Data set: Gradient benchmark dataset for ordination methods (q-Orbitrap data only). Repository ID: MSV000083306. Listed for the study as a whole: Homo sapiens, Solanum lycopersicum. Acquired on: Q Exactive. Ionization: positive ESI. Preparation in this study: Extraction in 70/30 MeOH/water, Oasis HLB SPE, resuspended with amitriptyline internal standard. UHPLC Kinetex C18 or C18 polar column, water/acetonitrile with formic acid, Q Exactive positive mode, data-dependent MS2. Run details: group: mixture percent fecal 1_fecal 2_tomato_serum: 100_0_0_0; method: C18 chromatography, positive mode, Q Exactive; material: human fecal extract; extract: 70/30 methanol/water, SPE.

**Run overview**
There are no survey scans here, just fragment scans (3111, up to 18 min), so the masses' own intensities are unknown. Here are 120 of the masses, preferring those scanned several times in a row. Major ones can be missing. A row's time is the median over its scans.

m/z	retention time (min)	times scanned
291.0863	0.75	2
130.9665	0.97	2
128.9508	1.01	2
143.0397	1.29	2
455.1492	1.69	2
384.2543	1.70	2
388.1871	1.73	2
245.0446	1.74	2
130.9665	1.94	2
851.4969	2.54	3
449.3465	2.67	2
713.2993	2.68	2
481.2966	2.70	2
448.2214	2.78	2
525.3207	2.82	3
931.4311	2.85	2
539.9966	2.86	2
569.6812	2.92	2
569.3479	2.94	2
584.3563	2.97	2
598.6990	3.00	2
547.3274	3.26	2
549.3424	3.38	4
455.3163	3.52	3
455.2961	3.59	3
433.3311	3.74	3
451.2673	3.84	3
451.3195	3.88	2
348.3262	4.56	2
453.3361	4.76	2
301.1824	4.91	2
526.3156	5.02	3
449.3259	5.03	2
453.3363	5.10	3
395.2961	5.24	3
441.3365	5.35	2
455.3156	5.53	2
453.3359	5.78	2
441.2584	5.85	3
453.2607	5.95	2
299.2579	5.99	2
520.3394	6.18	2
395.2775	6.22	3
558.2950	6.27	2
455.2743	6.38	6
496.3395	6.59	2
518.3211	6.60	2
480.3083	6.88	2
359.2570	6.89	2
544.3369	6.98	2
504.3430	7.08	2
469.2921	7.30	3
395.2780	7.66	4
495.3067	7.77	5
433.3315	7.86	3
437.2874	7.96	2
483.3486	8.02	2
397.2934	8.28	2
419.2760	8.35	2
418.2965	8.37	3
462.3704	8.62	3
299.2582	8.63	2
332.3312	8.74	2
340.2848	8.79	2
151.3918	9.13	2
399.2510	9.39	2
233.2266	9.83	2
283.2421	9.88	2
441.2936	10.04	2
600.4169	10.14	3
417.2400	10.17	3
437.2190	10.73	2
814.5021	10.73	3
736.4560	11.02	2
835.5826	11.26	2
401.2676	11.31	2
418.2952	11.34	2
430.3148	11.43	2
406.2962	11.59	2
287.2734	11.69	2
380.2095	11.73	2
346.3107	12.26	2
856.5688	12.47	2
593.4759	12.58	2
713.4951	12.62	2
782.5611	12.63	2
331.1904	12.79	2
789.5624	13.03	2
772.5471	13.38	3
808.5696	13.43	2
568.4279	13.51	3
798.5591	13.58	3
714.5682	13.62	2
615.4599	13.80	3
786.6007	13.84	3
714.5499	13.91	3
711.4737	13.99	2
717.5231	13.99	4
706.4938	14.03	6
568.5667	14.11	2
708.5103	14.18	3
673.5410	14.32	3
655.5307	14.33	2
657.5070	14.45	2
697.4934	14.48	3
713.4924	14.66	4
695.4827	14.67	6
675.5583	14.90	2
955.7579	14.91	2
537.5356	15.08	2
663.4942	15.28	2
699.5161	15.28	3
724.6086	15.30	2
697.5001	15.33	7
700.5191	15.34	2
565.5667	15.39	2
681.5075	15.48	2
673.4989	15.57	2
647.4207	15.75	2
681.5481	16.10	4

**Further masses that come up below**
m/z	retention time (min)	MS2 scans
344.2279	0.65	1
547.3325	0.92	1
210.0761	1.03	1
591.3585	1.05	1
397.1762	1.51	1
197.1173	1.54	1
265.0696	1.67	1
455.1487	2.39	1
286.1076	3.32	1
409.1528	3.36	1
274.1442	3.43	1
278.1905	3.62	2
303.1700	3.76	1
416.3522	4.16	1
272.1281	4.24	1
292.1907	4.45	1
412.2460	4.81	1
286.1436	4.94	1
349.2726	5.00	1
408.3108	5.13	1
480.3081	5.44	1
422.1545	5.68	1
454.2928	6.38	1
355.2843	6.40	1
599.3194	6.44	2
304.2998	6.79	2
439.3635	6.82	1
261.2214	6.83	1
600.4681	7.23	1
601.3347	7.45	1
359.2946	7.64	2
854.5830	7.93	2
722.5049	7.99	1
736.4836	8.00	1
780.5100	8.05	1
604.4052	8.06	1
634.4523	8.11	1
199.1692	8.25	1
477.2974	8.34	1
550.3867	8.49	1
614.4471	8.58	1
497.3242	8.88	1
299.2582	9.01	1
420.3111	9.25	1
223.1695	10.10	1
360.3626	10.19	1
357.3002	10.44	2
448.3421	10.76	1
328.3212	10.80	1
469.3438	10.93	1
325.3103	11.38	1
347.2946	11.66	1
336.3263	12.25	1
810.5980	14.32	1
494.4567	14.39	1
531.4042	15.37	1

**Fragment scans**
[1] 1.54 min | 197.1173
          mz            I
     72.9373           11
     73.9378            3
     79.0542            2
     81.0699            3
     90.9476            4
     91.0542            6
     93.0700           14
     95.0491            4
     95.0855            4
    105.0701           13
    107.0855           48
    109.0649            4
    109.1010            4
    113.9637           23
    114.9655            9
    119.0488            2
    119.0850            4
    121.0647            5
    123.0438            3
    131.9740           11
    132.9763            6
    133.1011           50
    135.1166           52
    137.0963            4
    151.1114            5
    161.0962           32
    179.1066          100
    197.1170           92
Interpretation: Level 2: Loliolide | C11H16O3 | [M+H]+ | CC12CC(O)CC(C)(C)C1=CC(=O)O2.
Peak formulas, by exact mass: 197.1170: C11H17O3+ (precursor); 179.1066: C11H15O2+ (H2O lost); 161.0962: C11H13O+ (2 H2O lost); 151.1114: C10H15O+ (CH2O2 lost); 137.0963: C9H13O+ (C2H4O2 lost); 123.0438: C7H7O2+ (C4H10O lost); 121.0647: C8H9O+ (C3H8O2 lost); 119.0850: C9H11+ (C2H6O3 lost); 119.0488: C8H7O+; 109.1010: C8H13+ (C3H4O3 lost); 109.0649: C7H9O+ (C4H8O2 lost); 107.0855: C8H11+ (C3H6O3 lost); 105.0701: C8H9+ (C3H8O3 lost); 95.0855: C7H11+; 95.0491: C6H7O+; 93.0700: C7H9+; 91.0542: C7H7+; 81.0699: C6H9+; 79.0542: C6H7+

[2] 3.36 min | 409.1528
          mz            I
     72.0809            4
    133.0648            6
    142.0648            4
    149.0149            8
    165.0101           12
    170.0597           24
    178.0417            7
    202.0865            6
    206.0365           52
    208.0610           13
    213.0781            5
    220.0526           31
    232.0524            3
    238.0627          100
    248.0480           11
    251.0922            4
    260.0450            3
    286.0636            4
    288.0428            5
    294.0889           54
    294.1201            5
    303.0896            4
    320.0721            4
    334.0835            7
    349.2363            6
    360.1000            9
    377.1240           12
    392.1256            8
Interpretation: Neutral formula C20H25ClN2O5 ([M+H]+); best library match amlodipine, SMILES CCOC(=O)C1=C(COCCN)NC(C)=C(C(=O)OC)C1c1ccccc1Cl.
Peak formulas, by exact mass: 392.1256: C20H23ClNO5+ (NH3 lost); 360.1000: C19H19ClNO4+; 334.0835: C17H17ClNO4+ (C3H9NO lost); 303.0896: C16H16ClN2O2+; 294.0889: C15H17ClNO3+; 248.0480: C13H11ClNO2+; 238.0627: C12H13ClNO2+; 232.0524: C13H11ClNO+; 220.0526: C12H11ClNO+; 213.0781: C10H14ClN2O+; 208.0610: C10H10NO4+; 206.0365: C11H9ClNO+; 202.0865: C12H12NO2+; 178.0417: C10H9ClN+; 170.0597: C11H8NO+; 165.0101: C9H6ClO+; 149.0149: C9H6Cl+

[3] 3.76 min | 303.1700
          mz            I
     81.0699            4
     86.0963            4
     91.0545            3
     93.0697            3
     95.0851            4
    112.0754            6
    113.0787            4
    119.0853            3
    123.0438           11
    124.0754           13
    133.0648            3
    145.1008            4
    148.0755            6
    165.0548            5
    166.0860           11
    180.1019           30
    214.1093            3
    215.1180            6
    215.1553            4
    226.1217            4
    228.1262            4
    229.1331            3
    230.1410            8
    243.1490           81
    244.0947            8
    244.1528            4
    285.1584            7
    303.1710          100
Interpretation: [M+H]+ of C17H22N2O3; a weak lead is CCC1=C(C)C(=O)NC1=Cc1[nH]c(C)c(CCC(=O)O)c1C or something close to it. Estimated probability 0.51. Class: Tetrapyrroles and derivatives.
Possible structures for C17H22N2O3 [M+H]+ (probability): CCC1=C(C)C(=O)NC1=Cc1[nH]c(C)c(CCC(=O)O)c1C: 0.29; CCC1=C(CC)C(=Cc2[nH]cc(CCC(=O)O)c2C)NC1=O: 0.05; CCC1=C(C)C(=O)NC1=Cc1cc(C)c(CCCC(=O)O)[nH]1: 0.04; something else: 0.62
Peak formulas, by exact mass: 303.1710: C17H23N2O3+ (precursor); 243.1490: C15H19N2O+ (C2H4O2 lost); 226.1217: C15H16NO+ (C2H7NO2 lost); 215.1180: C13H15N2O+ (C4H8O2 lost); 180.1019: C10H14NO2+; 166.0860: C9H12NO2+; 165.0548: C9H9O3+; 148.0755: C9H10NO+; 145.1008: C11H13+; 124.0754: C7H10NO+; 123.0438: C7H7O2+; 119.0853: C9H11+; 112.0754: C6H10NO+; 95.0851: C7H11+; 93.0697: C7H9+; 86.0963: C5H12N+; 81.0699: C6H9+

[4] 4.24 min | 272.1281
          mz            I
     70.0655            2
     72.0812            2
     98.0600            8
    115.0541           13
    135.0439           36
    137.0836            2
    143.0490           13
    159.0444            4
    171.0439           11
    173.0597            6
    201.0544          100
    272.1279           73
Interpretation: Putatively Piperyline (C16H17NO3, [M+H]+): O=C(C=CC=Cc1ccc2c(c1)OCO2)N1CCCC1.
Peak formulas, by exact mass: 272.1279: C16H18NO3+ (precursor); 201.0544: C12H9O3+ (C4H9N lost); 173.0597: C11H9O2+ (C5H9NO lost); 171.0439: C11H7O2+; 159.0444: C10H7O2+; 143.0490: C10H7O+; 135.0439: C8H7O2+; 115.0541: C9H7+; 98.0600: C5H8NO+

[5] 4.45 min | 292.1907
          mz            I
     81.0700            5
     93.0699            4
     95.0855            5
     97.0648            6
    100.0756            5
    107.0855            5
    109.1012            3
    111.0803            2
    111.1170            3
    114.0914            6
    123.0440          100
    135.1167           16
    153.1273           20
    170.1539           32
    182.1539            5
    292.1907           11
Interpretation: [M+H]+ of C17H25NO3; a weak lead is N-[(3,4-dihydroxyphenyl)methyl]-8-methylnon-6-enamide, CC(C)C=CCCCCC(=O)NCc1ccc(O)c(O)c1 or something close to it. Estimated probability 0.52.
Possible structures for C17H25NO3 [M+H]+ (probability): N-[(3,4-dihydroxyphenyl)methyl]-8-methylnon-6-enamide, CC(C)C=CCCCCC(=O)NCc1ccc(O)c(O)c1: 0.37; something else: 0.63
Peak formulas, by exact mass: 292.1907: C17H26NO3+ (precursor); 182.1539: C11H20NO+; 170.1539: C10H20NO+; 153.1273: C10H17O+; 123.0440: C7H7O2+; 114.0914: C6H12NO+; 107.0855: C8H11+; 100.0756: C5H10NO+; 97.0648: C6H9O+; 95.0855: C7H11+; 93.0699: C7H9+; 81.0700: C6H9+

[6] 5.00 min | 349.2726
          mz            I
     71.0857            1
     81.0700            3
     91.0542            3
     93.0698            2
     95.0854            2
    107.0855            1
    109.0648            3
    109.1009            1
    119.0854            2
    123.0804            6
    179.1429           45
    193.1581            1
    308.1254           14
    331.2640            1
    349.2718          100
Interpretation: [M+H]+ of C22H36O3; a weak lead is 12,15-Epoxy-13,14-dimethyleicosa-10,12,14-trienoic acid, CCCCCc1oc(C=CCCCCCCCCC(=O)O)c(C)c1C or something close to it. Estimated probability 0.52.
Possible structures for C22H36O3 [M+H]+ (probability): 12,15-Epoxy-13,14-dimethyleicosa-10,12,14-trienoic acid, CCCCCc1oc(C=CCCCCCCCCC(=O)O)c(C)c1C: 0.32; something else: 0.68
Peak formulas, by exact mass: 349.2718: C22H37O3+ (precursor); 179.1429: C12H19O+; 123.0804: C8H11O+; 109.0648: C7H9O+; 95.0854: C7H11+; 91.0542: C7H7+; 81.0700: C6H9+

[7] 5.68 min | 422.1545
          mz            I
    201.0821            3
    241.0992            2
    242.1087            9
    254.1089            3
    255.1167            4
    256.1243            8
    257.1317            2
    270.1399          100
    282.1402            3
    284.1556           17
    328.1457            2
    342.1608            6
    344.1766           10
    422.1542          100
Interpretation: [M+H]+ of C20H24FN3O4S; a weak lead is CC(C)c1nc(N(C)S(C)(=O)=O)nc(-c2ccc(F)cc2)c1C=CC1OCCO1 or something close to it. Estimated probability 0.52.
Peak formulas, by exact mass: 422.1542: C20H25FN3O4S+ (precursor); 344.1766: C19H23FN3O2+ (CH2O2S lost); 342.1608: C19H21FN3O2+ (CH4O2S lost); 284.1556: C17H19FN3+; 270.1399: C16H17FN3+; 256.1243: C15H15FN3+; 242.1087: C14H13FN3+

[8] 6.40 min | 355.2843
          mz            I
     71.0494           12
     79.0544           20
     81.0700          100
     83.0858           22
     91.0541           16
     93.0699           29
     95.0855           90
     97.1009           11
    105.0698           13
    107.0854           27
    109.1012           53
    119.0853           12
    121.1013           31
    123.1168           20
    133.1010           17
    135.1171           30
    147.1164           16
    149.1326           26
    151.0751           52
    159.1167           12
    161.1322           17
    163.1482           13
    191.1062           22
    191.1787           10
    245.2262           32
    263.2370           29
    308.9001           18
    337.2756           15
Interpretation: Likely the lipid MG 18:2 (C21H38O4, [M+H]+). Estimated probability 0.78.
Peak formulas, by exact mass: 263.2370: C18H31O+ (C3H8O3 lost); 245.2262: C18H29+; 191.1787: C14H23+; 191.1062: C12H15O2+; 163.1482: C12H19+; 161.1322: C12H17+; 159.1167: C12H15+; 151.0751: C9H11O2+; 149.1326: C11H17+; 147.1164: C11H15+; 119.0853: C9H11+; 109.1012: C8H13+; 107.0854: C8H11+; 105.0698: C8H9+; 97.1009: C7H13+; 95.0855: C7H11+; 93.0699: C7H9+; 91.0541: C7H7+; 83.0858: C6H11+; 81.0700: C6H9+; 79.0544: C6H7+; 71.0494: C4H7O+

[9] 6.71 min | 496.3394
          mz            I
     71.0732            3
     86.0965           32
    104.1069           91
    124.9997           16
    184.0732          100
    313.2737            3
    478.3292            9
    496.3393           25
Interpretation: [M+H]+ of LPC 16:0, C24H50NO7P (rule-based lipid annotation).
Peak formulas, by exact mass: 496.3393: C24H51NO7P+ (precursor); 478.3292: C24H49NO6P+ (H2O lost); 184.0732: C5H15NO4P+; 124.9997: C2H6O4P+; 104.1069: C5H14NO+; 86.0965: C5H12N+

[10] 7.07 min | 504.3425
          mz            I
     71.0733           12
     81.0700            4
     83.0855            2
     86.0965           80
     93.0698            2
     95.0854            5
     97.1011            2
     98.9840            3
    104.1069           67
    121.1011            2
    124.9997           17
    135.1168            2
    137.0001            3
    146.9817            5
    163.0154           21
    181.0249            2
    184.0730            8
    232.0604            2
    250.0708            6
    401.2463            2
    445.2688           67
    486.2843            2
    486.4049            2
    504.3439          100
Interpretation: Likely the lipid LPC O-16:0 (C24H52NO6P, [M+Na]+). Estimated probability 0.78.
Peak formulas, by exact mass: 504.3439: C24H52NNaO6P+ (precursor); 445.2688: C21H43NaO6P+ (C3H9N lost); 146.9817: C2H5NaO4P+; 104.1069: C5H14NO+; 95.0854: C7H11+; 86.0965: C5H12N+; 81.0700: C6H9+

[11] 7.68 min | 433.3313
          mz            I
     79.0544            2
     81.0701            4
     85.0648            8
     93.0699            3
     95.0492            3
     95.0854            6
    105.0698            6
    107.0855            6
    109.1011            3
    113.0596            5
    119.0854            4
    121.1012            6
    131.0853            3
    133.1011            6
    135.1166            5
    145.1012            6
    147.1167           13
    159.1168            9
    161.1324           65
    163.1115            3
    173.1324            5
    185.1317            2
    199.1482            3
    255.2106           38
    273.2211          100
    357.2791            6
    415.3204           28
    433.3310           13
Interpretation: [M+H]+ of C27H44O4; a weak lead is Barbourgenin, CC1C2C(CC3C4CCC5CC(O)CCC5(C)C4CCC32C)OC12CCC(CO)CO2 or something close to it. Estimated probability 0.51.
Peak formulas, by exact mass: 433.3310: C27H45O4+ (precursor); 415.3204: C27H43O3+ (H2O lost); 357.2791: C24H37O2+ (C3H8O2 lost); 273.2211: C19H29O+; 255.2106: C19H27+; 173.1324: C13H17+; 161.1324: C12H17+; 159.1168: C12H15+; 147.1167: C11H15+; 145.1012: C11H13+; 119.0854: C9H11+; 113.0596: C6H9O2+; 107.0855: C8H11+; 105.0698: C8H9+; 95.0854: C7H11+; 85.0648: C5H9O+; 81.0701: C6H9+

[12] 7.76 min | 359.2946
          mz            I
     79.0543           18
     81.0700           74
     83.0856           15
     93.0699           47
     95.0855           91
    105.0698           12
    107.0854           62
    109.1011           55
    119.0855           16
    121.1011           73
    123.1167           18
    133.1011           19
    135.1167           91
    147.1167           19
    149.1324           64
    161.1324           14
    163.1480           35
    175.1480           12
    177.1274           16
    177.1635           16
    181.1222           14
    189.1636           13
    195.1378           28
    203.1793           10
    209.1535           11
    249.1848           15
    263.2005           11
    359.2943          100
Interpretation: Lithocholic acid, C24H40O3, [M+H-H2O]+, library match (level 2). SMILES C1(C(C)CCC(=O)O)CCC2C3CCC4CC(O)CCC4(C)C3CCC12C.
Peak formulas, by exact mass: 359.2943: C24H39O2+ (precursor); 263.2005: C17H27O2+ (C7H12 lost); 249.1848: C16H25O2+; 209.1535: C13H21O2+; 203.1793: C15H23+; 195.1378: C12H19O2+; 189.1636: C14H21+; 181.1222: C11H17O2+; 177.1635: C13H21+; 177.1274: C12H17O+; 175.1480: C13H19+; 163.1480: C12H19+; 161.1324: C12H17+; 149.1324: C11H17+; 147.1167: C11H15+; 119.0855: C9H11+; 109.1011: C8H13+; 107.0854: C8H11+; 105.0698: C8H9+; 95.0855: C7H11+; 93.0699: C7H9+; 83.0856: C6H11+; 81.0700: C6H9+; 79.0543: C6H7+

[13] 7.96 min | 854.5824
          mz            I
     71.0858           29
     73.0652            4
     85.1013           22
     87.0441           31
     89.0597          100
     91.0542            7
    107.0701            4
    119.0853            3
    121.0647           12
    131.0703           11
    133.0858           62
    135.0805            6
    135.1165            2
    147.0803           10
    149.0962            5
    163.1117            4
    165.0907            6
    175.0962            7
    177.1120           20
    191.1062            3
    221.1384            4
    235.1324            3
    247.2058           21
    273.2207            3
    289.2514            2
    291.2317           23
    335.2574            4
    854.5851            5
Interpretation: [M+NH4]+ of C43H80O15; a weak lead is CCCCCCCCCc1ccc(OCCOCCOCCOCCOCCOCCOCCOCCOCCOCCOCCOCCOCCOCCO)cc1 or something close to it. Estimated probability 0.52.
Possible structures for C43H80O15 [M+NH4]+ (probability): CCCCCCCCCc1ccc(OCCOCCOCCOCCOCCOCCOCCOCCOCCOCCOCCOCCOCCOCCO)cc1: 0.17; CCC(C)CCC(CC)c1ccc(OCCOCCOCCOCCOCCOCCOCCOCCOCCOCCOCCOCCOCCOCCO)cc1: 0.06; CCCCCCC(C)(C)c1ccc(OCCOCCOCCOCCOCCOCCOCCOCCOCCOCCOCCOCCOCCOCCO)cc1: 0.04; something else: 0.73
Peak formulas, by exact mass: 854.5851: C43H84NO15+ (precursor); 335.2574: C21H35O3+; 291.2317: C19H31O2+; 247.2058: C17H27O+; 177.1120: C8H17O4+; 175.0962: C8H15O4+; 165.0907: C10H13O2+; 163.1117: C11H15O+; 149.0962: C10H13O+; 147.0803: C10H11O+; 135.0805: C9H11O+; 131.0703: C6H11O3+; 121.0647: C8H9O+; 91.0542: C7H7+; 89.0597: C4H9O2+; 87.0441: C4H7O2+; 85.1013: C6H13+; 73.0652: C4H9O+; 71.0858: C5H11+

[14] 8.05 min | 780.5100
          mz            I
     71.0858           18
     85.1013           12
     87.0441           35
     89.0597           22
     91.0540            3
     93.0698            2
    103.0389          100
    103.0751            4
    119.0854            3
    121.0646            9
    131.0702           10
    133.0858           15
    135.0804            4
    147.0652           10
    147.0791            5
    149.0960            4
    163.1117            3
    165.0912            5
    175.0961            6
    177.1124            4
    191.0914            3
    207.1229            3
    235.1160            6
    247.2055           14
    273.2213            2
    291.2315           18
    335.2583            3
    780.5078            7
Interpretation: [M+NH4]+ of C39H70O14; a weak lead is CCCCCCCCCc1ccc(OCCOCCOCCOCCOCCOCCOCCOCCOCCOCCOCCOCC(=O)O)cc1 or something close to it. Estimated probability 0.53.
Possible structures for C39H70O14 [M+NH4]+ (probability): CCCCCCCCCc1ccc(OCCOCCOCCOCCOCCOCCOCCOCCOCCOCCOCCOCC(=O)O)cc1: 0.25; CCC(C)CCC(CC)c1ccc(OCCOCCOCCOCCOCCOCCOCCOCCOCCOCCOCCOCC(=O)O)cc1: 0.06; something else: 0.69
Peak formulas, by exact mass: 780.5078: C39H74NO14+ (precursor); 291.2315: C19H31O2+; 247.2055: C17H27O+; 177.1124: C8H17O4+; 175.0961: C8H15O4+; 165.0912: C10H13O2+; 147.0652: C6H11O4+; 131.0702: C6H11O3+; 121.0646: C8H9O+; 103.0389: C4H7O3+; 89.0597: C4H9O2+; 87.0441: C4H7O2+; 85.1013: C6H13+; 71.0858: C5H11+

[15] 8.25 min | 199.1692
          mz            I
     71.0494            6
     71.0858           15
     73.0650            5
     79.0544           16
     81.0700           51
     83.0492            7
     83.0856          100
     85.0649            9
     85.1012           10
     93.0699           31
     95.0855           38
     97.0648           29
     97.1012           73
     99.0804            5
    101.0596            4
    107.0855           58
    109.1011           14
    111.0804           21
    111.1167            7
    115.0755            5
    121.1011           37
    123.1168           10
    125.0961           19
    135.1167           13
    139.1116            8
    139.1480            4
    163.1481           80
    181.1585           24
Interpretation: 5-Dodecanolide, CCCCCCCC1CCCC(=O)O1 or a close isomer (C12H22O2, [M+H]+). Estimated probability 0.95.
Possible structures for C12H22O2 [M+H]+ (probability): 5-Dodecanolide, CCCCCCCC1CCCC(=O)O1: 0.35; gamma-Dodecalactone, CCCCCCCCC1CCC(=O)O1: 0.05; 7-Hexyloxepan-2-one, CCCCCCC1CCCCC(=O)O1: 0.05; something else: 0.55
Peak formulas, by exact mass: 181.1585: C12H21O+ (H2O lost); 163.1481: C12H19+ (2 H2O lost); 139.1116: C9H15O+ (C3H8O lost); 125.0961: C8H13O+ (C4H10O lost); 115.0755: C6H11O2+ (C6H12 lost); 111.1167: C8H15+ (C4H8O2 lost); 111.0804: C7H11O+ (C5H12O lost); 109.1011: C8H13+ (C4H10O2 lost); 107.0855: C8H11+; 101.0596: C5H9O2+ (C7H14 lost); 99.0804: C6H11O+; 97.1012: C7H13+; 97.0648: C6H9O+; 95.0855: C7H11+; 93.0699: C7H9+; 85.1012: C6H13+; 85.0649: C5H9O+; 83.0856: C6H11+; 83.0492: C5H7O+; 81.0700: C6H9+; 79.0544: C6H7+; 73.0650: C4H9O+; 71.0858: C5H11+; 71.0494: C4H7O+

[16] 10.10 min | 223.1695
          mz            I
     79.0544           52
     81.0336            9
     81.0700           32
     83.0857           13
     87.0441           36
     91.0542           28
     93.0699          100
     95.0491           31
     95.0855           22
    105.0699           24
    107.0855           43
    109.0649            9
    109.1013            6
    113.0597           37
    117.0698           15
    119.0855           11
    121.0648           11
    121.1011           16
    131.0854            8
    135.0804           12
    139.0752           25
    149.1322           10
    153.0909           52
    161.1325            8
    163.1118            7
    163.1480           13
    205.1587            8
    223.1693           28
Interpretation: Tentatively the lipid FA 14:3 (C14H22O2, [M+H]+). Estimated probability 0.66.
Peak formulas, by exact mass: 223.1693: C14H23O2+ (precursor); 205.1587: C14H21O+ (H2O lost); 163.1480: C12H19+ (C2H4O2 lost); 163.1118: C11H15O+ (C3H8O lost); 161.1325: C12H17+ (C2H6O2 lost); 153.0909: C9H13O2+ (C5H10 lost); 149.1322: C11H17+ (C3H6O2 lost); 139.0752: C8H11O2+ (C6H12 lost); 135.0804: C9H11O+ (C5H12O lost); 121.0648: C8H9O+; 119.0855: C9H11+; 117.0698: C9H9+; 113.0597: C6H9O2+; 109.1013: C8H13+; 109.0649: C7H9O+; 107.0855: C8H11+; 105.0699: C8H9+; 95.0855: C7H11+; 95.0491: C6H7O+; 93.0699: C7H9+; 91.0542: C7H7+; 87.0441: C4H7O2+; 83.0857: C6H11+; 81.0700: C6H9+; 81.0336: C5H5O+; 79.0544: C6H7+

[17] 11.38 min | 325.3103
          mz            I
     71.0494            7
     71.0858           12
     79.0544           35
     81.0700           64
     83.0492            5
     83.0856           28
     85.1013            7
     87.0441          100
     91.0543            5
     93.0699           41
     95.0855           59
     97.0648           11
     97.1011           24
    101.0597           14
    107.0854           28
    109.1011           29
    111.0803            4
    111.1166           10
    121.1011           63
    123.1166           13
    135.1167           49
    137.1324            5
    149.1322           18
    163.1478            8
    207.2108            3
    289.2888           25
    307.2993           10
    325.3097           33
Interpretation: Tentatively the lipid FA 21:1 (C21H40O2, [M+H]+). Estimated probability 0.68.
Peak formulas, by exact mass: 325.3097: C21H41O2+ (precursor); 307.2993: C21H39O+ (H2O lost); 289.2888: C21H37+ (2 H2O lost); 163.1478: C12H19+; 149.1322: C11H17+; 137.1324: C10H17+; 111.1166: C8H15+; 111.0803: C7H11O+; 109.1011: C8H13+; 107.0854: C8H11+; 101.0597: C5H9O2+; 97.1011: C7H13+; 97.0648: C6H9O+; 95.0855: C7H11+; 93.0699: C7H9+; 91.0543: C7H7+; 87.0441: C4H7O2+; 85.1013: C6H13+; 83.0856: C6H11+; 83.0492: C5H7O+; 81.0700: C6H9+; 79.0544: C6H7+; 71.0858: C5H11+; 71.0494: C4H7O+

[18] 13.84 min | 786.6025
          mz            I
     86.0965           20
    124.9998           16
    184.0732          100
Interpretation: Level 3: PC 36:2 | C44H84NO8P | [M+H]+.
Peak formulas, by exact mass: 184.0732: C5H15NO4P+; 124.9998: C2H6O4P+; 86.0965: C5H12N+

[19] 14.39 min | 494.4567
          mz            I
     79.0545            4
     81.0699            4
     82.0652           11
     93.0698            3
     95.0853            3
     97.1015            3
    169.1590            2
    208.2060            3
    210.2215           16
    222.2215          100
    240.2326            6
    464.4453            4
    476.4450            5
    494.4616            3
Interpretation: Tentatively the lipid Cer 31:2;O2 (C31H59NO3, [M+H]+). Estimated probability 0.58.
Peak formulas, by exact mass: 494.4616: C31H60NO3+ (precursor); 476.4450: C31H58NO2+ (H2O lost); 464.4453: C30H58NO2+ (CH2O lost); 240.2326: C15H30NO+; 222.2215: C15H28N+; 210.2215: C14H28N+; 82.0652: C5H8N+; 81.0699: C6H9+; 79.0545: C6H7+

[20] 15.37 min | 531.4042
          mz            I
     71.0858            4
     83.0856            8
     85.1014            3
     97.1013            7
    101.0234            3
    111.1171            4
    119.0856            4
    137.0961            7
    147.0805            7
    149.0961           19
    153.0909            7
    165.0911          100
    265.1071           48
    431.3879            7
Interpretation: [M+H]+ of C33H54O5; a weak lead is Cc1c(C)c(OC(=O)CCC(=O)O)c(C)c2c1CCC(C)(CCCC(C)CCCC(C)CCCC(C)C)O2 or something close to it. Estimated probability 0.53. Class: Prenol lipids.
Peak formulas, by exact mass: 431.3879: C29H51O2+; 265.1071: C14H17O5+; 165.0911: C10H13O2+; 153.0909: C9H13O2+; 149.0961: C10H13O+; 147.0805: C10H11O+; 137.0961: C9H13O+; 119.0856: C9H11+; 111.1171: C8H15+; 97.1013: C7H13+; 83.0856: C6H11+; 71.0858: C5H11+

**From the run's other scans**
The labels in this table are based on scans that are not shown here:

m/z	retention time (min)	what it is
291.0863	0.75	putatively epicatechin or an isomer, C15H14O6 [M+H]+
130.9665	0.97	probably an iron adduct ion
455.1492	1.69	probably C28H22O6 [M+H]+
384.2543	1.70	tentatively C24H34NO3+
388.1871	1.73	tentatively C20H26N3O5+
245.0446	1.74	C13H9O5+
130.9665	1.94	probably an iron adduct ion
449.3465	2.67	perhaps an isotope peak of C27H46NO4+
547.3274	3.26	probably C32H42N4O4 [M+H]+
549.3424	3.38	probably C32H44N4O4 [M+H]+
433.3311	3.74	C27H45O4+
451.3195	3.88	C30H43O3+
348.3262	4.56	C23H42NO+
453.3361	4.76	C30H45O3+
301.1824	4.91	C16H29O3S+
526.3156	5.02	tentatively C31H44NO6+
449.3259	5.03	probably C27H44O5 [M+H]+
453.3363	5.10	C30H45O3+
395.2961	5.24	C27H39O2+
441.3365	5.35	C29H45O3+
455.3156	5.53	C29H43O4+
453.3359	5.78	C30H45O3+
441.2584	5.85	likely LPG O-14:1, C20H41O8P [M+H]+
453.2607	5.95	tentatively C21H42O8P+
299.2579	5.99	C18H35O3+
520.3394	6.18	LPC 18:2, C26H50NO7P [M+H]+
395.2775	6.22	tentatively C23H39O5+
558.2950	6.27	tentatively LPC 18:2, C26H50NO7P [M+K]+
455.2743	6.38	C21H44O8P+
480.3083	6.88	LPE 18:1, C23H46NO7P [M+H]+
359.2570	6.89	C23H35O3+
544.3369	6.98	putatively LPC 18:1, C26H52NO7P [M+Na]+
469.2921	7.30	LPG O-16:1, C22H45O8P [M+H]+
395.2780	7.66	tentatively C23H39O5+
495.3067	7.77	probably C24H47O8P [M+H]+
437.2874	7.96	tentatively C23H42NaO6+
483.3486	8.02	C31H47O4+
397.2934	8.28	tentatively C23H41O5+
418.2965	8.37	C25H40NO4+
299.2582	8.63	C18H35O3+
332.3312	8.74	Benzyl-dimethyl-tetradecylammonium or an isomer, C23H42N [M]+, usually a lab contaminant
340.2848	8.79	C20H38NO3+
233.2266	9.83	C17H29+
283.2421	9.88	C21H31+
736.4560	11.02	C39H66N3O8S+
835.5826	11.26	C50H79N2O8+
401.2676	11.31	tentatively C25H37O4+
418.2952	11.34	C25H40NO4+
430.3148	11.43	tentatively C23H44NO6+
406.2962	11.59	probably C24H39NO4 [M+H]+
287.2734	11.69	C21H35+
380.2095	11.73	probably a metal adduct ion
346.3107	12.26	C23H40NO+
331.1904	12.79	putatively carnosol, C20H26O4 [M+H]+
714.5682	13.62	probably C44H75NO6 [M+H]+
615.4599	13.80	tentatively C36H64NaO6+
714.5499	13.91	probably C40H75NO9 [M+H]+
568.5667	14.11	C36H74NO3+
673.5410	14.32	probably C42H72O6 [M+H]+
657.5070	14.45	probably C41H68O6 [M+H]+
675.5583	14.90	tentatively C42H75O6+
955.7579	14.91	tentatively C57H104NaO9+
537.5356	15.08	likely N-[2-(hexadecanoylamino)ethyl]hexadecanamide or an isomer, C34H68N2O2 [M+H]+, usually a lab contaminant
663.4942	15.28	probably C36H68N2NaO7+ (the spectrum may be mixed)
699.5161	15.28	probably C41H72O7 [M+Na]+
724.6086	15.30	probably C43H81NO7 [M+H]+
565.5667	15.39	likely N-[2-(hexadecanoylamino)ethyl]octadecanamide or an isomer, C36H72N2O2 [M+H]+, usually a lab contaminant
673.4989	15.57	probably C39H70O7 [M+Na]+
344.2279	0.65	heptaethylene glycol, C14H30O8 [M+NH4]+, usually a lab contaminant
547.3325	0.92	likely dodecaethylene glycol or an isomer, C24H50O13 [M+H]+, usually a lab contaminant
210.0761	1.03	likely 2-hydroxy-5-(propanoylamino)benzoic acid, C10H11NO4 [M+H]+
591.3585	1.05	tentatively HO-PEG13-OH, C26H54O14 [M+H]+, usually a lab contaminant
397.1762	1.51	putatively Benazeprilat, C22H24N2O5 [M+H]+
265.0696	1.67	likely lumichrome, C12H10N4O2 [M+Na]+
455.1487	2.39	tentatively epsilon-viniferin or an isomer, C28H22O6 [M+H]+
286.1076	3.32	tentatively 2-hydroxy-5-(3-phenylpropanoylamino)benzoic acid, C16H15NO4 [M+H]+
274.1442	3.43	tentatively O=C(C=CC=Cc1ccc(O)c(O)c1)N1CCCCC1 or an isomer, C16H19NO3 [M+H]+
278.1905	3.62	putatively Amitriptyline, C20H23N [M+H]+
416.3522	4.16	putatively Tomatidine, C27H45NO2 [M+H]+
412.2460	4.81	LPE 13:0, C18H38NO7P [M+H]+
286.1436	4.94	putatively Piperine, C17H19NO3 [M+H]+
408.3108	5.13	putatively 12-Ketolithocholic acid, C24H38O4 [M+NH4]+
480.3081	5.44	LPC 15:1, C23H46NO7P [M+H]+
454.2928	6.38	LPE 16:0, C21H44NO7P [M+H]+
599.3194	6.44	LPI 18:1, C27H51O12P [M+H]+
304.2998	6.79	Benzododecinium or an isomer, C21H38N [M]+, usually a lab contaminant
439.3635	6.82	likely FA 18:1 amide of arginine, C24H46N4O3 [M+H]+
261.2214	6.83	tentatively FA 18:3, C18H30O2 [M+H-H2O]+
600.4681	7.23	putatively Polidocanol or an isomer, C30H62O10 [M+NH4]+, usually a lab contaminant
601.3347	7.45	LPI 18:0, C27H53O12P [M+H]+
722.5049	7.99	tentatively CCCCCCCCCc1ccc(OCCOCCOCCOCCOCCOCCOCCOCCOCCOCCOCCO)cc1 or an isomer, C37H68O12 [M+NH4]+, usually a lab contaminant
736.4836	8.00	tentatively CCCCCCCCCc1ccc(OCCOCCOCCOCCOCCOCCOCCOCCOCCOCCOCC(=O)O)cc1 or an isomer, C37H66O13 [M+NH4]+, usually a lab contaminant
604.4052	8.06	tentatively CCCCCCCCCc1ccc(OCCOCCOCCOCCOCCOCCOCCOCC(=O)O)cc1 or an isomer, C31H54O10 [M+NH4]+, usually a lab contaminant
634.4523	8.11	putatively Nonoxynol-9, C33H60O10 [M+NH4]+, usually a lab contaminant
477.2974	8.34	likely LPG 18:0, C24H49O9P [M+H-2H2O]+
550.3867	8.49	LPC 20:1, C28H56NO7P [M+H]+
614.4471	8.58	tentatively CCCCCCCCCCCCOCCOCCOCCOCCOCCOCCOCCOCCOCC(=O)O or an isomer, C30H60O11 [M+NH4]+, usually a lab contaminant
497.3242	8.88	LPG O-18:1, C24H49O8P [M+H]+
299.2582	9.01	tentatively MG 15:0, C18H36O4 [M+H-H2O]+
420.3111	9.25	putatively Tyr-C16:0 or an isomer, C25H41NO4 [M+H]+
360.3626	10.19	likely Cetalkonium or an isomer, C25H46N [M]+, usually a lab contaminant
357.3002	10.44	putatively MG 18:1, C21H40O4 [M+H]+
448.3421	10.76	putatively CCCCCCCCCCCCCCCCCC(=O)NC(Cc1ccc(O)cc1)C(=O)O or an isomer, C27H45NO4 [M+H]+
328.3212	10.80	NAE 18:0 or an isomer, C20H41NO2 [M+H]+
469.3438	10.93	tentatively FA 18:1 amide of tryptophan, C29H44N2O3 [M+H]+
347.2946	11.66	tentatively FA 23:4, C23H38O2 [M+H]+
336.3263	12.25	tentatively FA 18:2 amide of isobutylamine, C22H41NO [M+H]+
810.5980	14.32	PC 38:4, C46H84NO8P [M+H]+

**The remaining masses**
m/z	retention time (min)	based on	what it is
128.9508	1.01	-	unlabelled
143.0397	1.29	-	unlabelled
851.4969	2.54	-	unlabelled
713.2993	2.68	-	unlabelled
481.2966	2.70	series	likely a PEG-type polymer or detergent, one of a series 44.026 Da apart in neutral mass
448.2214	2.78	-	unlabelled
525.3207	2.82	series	likely a PEG-type polymer or detergent, one of a series 44.026 Da apart in neutral mass
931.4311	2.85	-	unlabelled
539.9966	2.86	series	likely a PEG-type polymer or detergent, one of a series 44.026 Da apart in neutral mass
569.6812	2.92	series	likely a PEG-type polymer or detergent, one of a series 44.026 Da apart in neutral mass
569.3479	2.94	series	likely a PEG-type polymer or detergent, one of a series 44.026 Da apart in neutral mass
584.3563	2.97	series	likely a PEG-type polymer or detergent, one of a series 44.026 Da apart in neutral mass
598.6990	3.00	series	likely a PEG-type polymer or detergent, one of a series 44.026 Da apart in neutral mass
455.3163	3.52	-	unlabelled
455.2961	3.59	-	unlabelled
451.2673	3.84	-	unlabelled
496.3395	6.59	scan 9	LPC 16:0, C24H50NO7P [M+H]+
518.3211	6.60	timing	probably [M+Na]+ of the molecule that gives 496.3395 (LPC 16:0)
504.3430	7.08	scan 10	likely LPC O-16:0, C24H52NO6P [M+Na]+
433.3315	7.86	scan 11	tentatively Barbourgenin or an isomer, C27H44O4 [M+H]+
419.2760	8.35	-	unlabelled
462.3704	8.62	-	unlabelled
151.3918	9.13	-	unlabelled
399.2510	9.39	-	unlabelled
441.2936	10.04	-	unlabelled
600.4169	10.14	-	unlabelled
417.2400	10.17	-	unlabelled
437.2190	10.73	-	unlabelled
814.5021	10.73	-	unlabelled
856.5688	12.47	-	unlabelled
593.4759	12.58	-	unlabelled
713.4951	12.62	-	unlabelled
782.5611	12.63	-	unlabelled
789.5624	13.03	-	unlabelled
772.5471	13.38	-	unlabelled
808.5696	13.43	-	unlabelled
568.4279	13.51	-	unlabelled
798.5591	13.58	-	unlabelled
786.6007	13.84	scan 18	PC 36:2, C44H84NO8P [M+H]+
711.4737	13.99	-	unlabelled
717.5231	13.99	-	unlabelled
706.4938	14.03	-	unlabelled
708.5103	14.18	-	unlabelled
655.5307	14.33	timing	probably [M+H-H2O]+ of the molecule that gives 673.5410 (C42H72O6)
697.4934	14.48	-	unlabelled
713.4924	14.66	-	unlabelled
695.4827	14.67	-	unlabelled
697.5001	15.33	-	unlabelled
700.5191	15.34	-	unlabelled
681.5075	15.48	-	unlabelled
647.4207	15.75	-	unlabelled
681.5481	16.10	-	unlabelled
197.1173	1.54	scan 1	putatively Loliolide, C11H16O3 [M+H]+
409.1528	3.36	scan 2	putatively amlodipine, C20H25ClN2O5 [M+H]+
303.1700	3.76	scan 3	tentatively CCC1=C(C)C(=O)NC1=Cc1[nH]c(C)c(CCC(=O)O)c1C or an isomer, C17H22N2O3 [M+H]+
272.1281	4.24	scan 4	putatively Piperyline, C16H17NO3 [M+H]+
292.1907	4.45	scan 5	tentatively N-[(3,4-dihydroxyphenyl)methyl]-8-methylnon-6-enamide or an isomer, C17H25NO3 [M+H]+
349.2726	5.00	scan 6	tentatively 12,15-Epoxy-13,14-dimethyleicosa-10,12,14-trienoic acid or an isomer, C22H36O3 [M+H]+
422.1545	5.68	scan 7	tentatively CC(C)c1nc(N(C)S(C)(=O)=O)nc(-c2ccc(F)cc2)c1C=CC1OCCO1 or an isomer, C20H24FN3O4S [M+H]+
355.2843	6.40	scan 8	likely MG 18:2, C21H38O4 [M+H]+
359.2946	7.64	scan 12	putatively Lithocholic acid, C24H40O3 [M+H-H2O]+
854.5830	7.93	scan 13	tentatively CCCCCCCCCc1ccc(OCCOCCOCCOCCOCCOCCOCCOCCOCCOCCOCCOCCOCCOCCO)cc1 or an isomer, C43H80O15 [M+NH4]+, usually a lab contaminant
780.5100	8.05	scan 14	tentatively CCCCCCCCCc1ccc(OCCOCCOCCOCCOCCOCCOCCOCCOCCOCCOCCOCC(=O)O)cc1 or an isomer, C39H70O14 [M+NH4]+, usually a lab contaminant
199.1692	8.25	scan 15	5-Dodecanolide or an isomer, C12H22O2 [M+H]+
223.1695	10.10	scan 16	tentatively FA 14:3, C14H22O2 [M+H]+
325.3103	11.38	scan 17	tentatively FA 21:1, C21H40O2 [M+H]+
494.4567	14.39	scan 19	tentatively Cer 31:2;O2, C31H59NO3 [M+H]+
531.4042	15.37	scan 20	tentatively Cc1c(C)c(OC(=O)CCC(=O)O)c(C)c2c1CCC(C)(CCCC(C)CCCC(C)CCCC(C)C)O2 or an isomer, C33H54O5 [M+H]+

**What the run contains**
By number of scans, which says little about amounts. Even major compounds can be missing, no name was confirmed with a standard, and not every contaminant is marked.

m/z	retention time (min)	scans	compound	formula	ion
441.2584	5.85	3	likely LPG O-14:1	C20H41O8P	[M+H]+
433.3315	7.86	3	tentatively Barbourgenin or an isomer	C27H44O4	[M+H]+
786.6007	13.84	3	PC 36:2	C44H84NO8P	[M+H]+
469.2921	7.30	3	LPG O-16:1	C22H45O8P	[M+H]+
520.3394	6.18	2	LPC 18:2	C26H50NO7P	[M+H]+
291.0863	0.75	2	putatively epicatechin or an isomer	C15H14O6	[M+H]+
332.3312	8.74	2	Benzyl-dimethyl-tetradecylammonium or an isomer, usually a lab contaminant	C23H42N	[M]+
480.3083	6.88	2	LPE 18:1	C23H46NO7P	[M+H]+
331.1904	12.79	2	putatively carnosol	C20H26O4	[M+H]+
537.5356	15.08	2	likely N-[2-(hexadecanoylamino)ethyl]hexadecanamide or an isomer, usually a lab contaminant	C34H68N2O2	[M+H]+
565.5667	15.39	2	likely N-[2-(hexadecanoylamino)ethyl]octadecanamide or an isomer, usually a lab contaminant	C36H72N2O2	[M+H]+
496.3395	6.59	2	LPC 16:0	C24H50NO7P	[M+H]+
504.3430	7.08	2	likely LPC O-16:0	C24H52NO6P	[M+Na]+
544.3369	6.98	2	putatively LPC 18:1	C26H52NO7P	[M+Na]+
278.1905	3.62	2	putatively Amitriptyline	C20H23N	[M+H]+
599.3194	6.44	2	LPI 18:1	C27H51O12P	[M+H]+
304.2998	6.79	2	Benzododecinium or an isomer, usually a lab contaminant	C21H38N	[M]+
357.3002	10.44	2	putatively MG 18:1	C21H40O4	[M+H]+
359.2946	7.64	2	putatively Lithocholic acid	C24H40O3	[M+H-H2O]+
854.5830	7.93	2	tentatively CCCCCCCCCc1ccc(OCCOCCOCCOCCOCCOCCOCCOCCOCCOCCOCCOCCOCCOCCO)cc1 or an isomer, usually a lab contaminant	C43H80O15	[M+NH4]+
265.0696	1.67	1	likely lumichrome	C12H10N4O2	[M+Na]+
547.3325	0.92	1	likely dodecaethylene glycol or an isomer, usually a lab contaminant	C24H50O13	[M+H]+
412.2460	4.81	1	LPE 13:0	C18H38NO7P	[M+H]+
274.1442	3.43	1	tentatively O=C(C=CC=Cc1ccc(O)c(O)c1)N1CCCCC1 or an isomer	C16H19NO3	[M+H]+
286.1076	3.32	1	tentatively 2-hydroxy-5-(3-phenylpropanoylamino)benzoic acid	C16H15NO4	[M+H]+
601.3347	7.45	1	LPI 18:0	C27H53O12P	[M+H]+
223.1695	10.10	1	tentatively FA 14:3	C14H22O2	[M+H]+
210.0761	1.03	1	likely 2-hydroxy-5-(propanoylamino)benzoic acid	C10H11NO4	[M+H]+
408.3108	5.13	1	putatively 12-Ketolithocholic acid	C24H38O4	[M+NH4]+
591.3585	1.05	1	tentatively HO-PEG13-OH, usually a lab contaminant	C26H54O14	[M+H]+
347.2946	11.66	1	tentatively FA 23:4	C23H38O2	[M+H]+
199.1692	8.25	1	5-Dodecanolide or an isomer	C12H22O2	[M+H]+
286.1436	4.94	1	putatively Piperine	C17H19NO3	[M+H]+
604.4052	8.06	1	tentatively CCCCCCCCCc1ccc(OCCOCCOCCOCCOCCOCCOCCOCC(=O)O)cc1 or an isomer, usually a lab contaminant	C31H54O10	[M+NH4]+
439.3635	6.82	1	likely FA 18:1 amide of arginine	C24H46N4O3	[M+H]+
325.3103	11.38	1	tentatively FA 21:1	C21H40O2	[M+H]+
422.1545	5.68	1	tentatively CC(C)c1nc(N(C)S(C)(=O)=O)nc(-c2ccc(F)cc2)c1C=CC1OCCO1 or an isomer	C20H24FN3O4S	[M+H]+
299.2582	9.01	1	tentatively MG 15:0	C18H36O4	[M+H-H2O]+
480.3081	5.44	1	LPC 15:1	C23H46NO7P	[M+H]+
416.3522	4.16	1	putatively Tomatidine	C27H45NO2	[M+H]+
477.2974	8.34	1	likely LPG 18:0	C24H49O9P	[M+H-2H2O]+
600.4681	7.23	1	putatively Polidocanol or an isomer, usually a lab contaminant	C30H62O10	[M+NH4]+
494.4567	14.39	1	tentatively Cer 31:2;O2	C31H59NO3	[M+H]+
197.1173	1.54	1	putatively Loliolide	C11H16O3	[M+H]+
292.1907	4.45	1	tentatively N-[(3,4-dihydroxyphenyl)methyl]-8-methylnon-6-enamide or an isomer	C17H25NO3	[M+H]+
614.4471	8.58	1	tentatively CCCCCCCCCCCCOCCOCCOCCOCCOCCOCCOCCOCCOCC(=O)O or an isomer, usually a lab contaminant	C30H60O11	[M+NH4]+
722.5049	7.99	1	tentatively CCCCCCCCCc1ccc(OCCOCCOCCOCCOCCOCCOCCOCCOCCOCCOCCO)cc1 or an isomer, usually a lab contaminant	C37H68O12	[M+NH4]+
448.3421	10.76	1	putatively CCCCCCCCCCCCCCCCCC(=O)NC(Cc1ccc(O)cc1)C(=O)O or an isomer	C27H45NO4	[M+H]+
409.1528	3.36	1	putatively amlodipine	C20H25ClN2O5	[M+H]+
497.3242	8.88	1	LPG O-18:1	C24H49O8P	[M+H]+
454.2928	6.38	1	LPE 16:0	C21H44NO7P	[M+H]+
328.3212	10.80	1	NAE 18:0 or an isomer	C20H41NO2	[M+H]+
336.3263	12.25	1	tentatively FA 18:2 amide of isobutylamine	C22H41NO	[M+H]+
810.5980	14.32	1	PC 38:4	C46H84NO8P	[M+H]+
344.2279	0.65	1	heptaethylene glycol, usually a lab contaminant	C14H30O8	[M+NH4]+
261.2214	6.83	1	tentatively FA 18:3	C18H30O2	[M+H-H2O]+
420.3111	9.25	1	putatively Tyr-C16:0 or an isomer	C25H41NO4	[M+H]+
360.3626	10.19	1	likely Cetalkonium or an isomer, usually a lab contaminant	C25H46N	[M]+
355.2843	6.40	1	likely MG 18:2	C21H38O4	[M+H]+
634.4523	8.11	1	putatively Nonoxynol-9, usually a lab contaminant	C33H60O10	[M+NH4]+
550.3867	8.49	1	LPC 20:1	C28H56NO7P	[M+H]+
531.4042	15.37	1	tentatively Cc1c(C)c(OC(=O)CCC(=O)O)c(C)c2c1CCC(C)(CCCC(C)CCCC(C)CCCC(C)C)O2 or an isomer	C33H54O5	[M+H]+
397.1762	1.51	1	putatively Benazeprilat	C22H24N2O5	[M+H]+
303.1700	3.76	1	tentatively CCC1=C(C)C(=O)NC1=Cc1[nH]c(C)c(CCC(=O)O)c1C or an isomer	C17H22N2O3	[M+H]+
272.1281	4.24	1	putatively Piperyline	C16H17NO3	[M+H]+
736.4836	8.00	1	tentatively CCCCCCCCCc1ccc(OCCOCCOCCOCCOCCOCCOCCOCCOCCOCCOCC(=O)O)cc1 or an isomer, usually a lab contaminant	C37H66O13	[M+NH4]+
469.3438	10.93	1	tentatively FA 18:1 amide of tryptophan	C29H44N2O3	[M+H]+
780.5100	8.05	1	tentatively CCCCCCCCCc1ccc(OCCOCCOCCOCCOCCOCCOCCOCCOCCOCCOCCOCC(=O)O)cc1 or an isomer, usually a lab contaminant	C39H70O14	[M+NH4]+
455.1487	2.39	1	tentatively epsilon-viniferin or an isomer	C28H22O6	[M+H]+
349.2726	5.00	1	tentatively 12,15-Epoxy-13,14-dimethyleicosa-10,12,14-trienoic acid or an isomer	C22H36O3	[M+H]+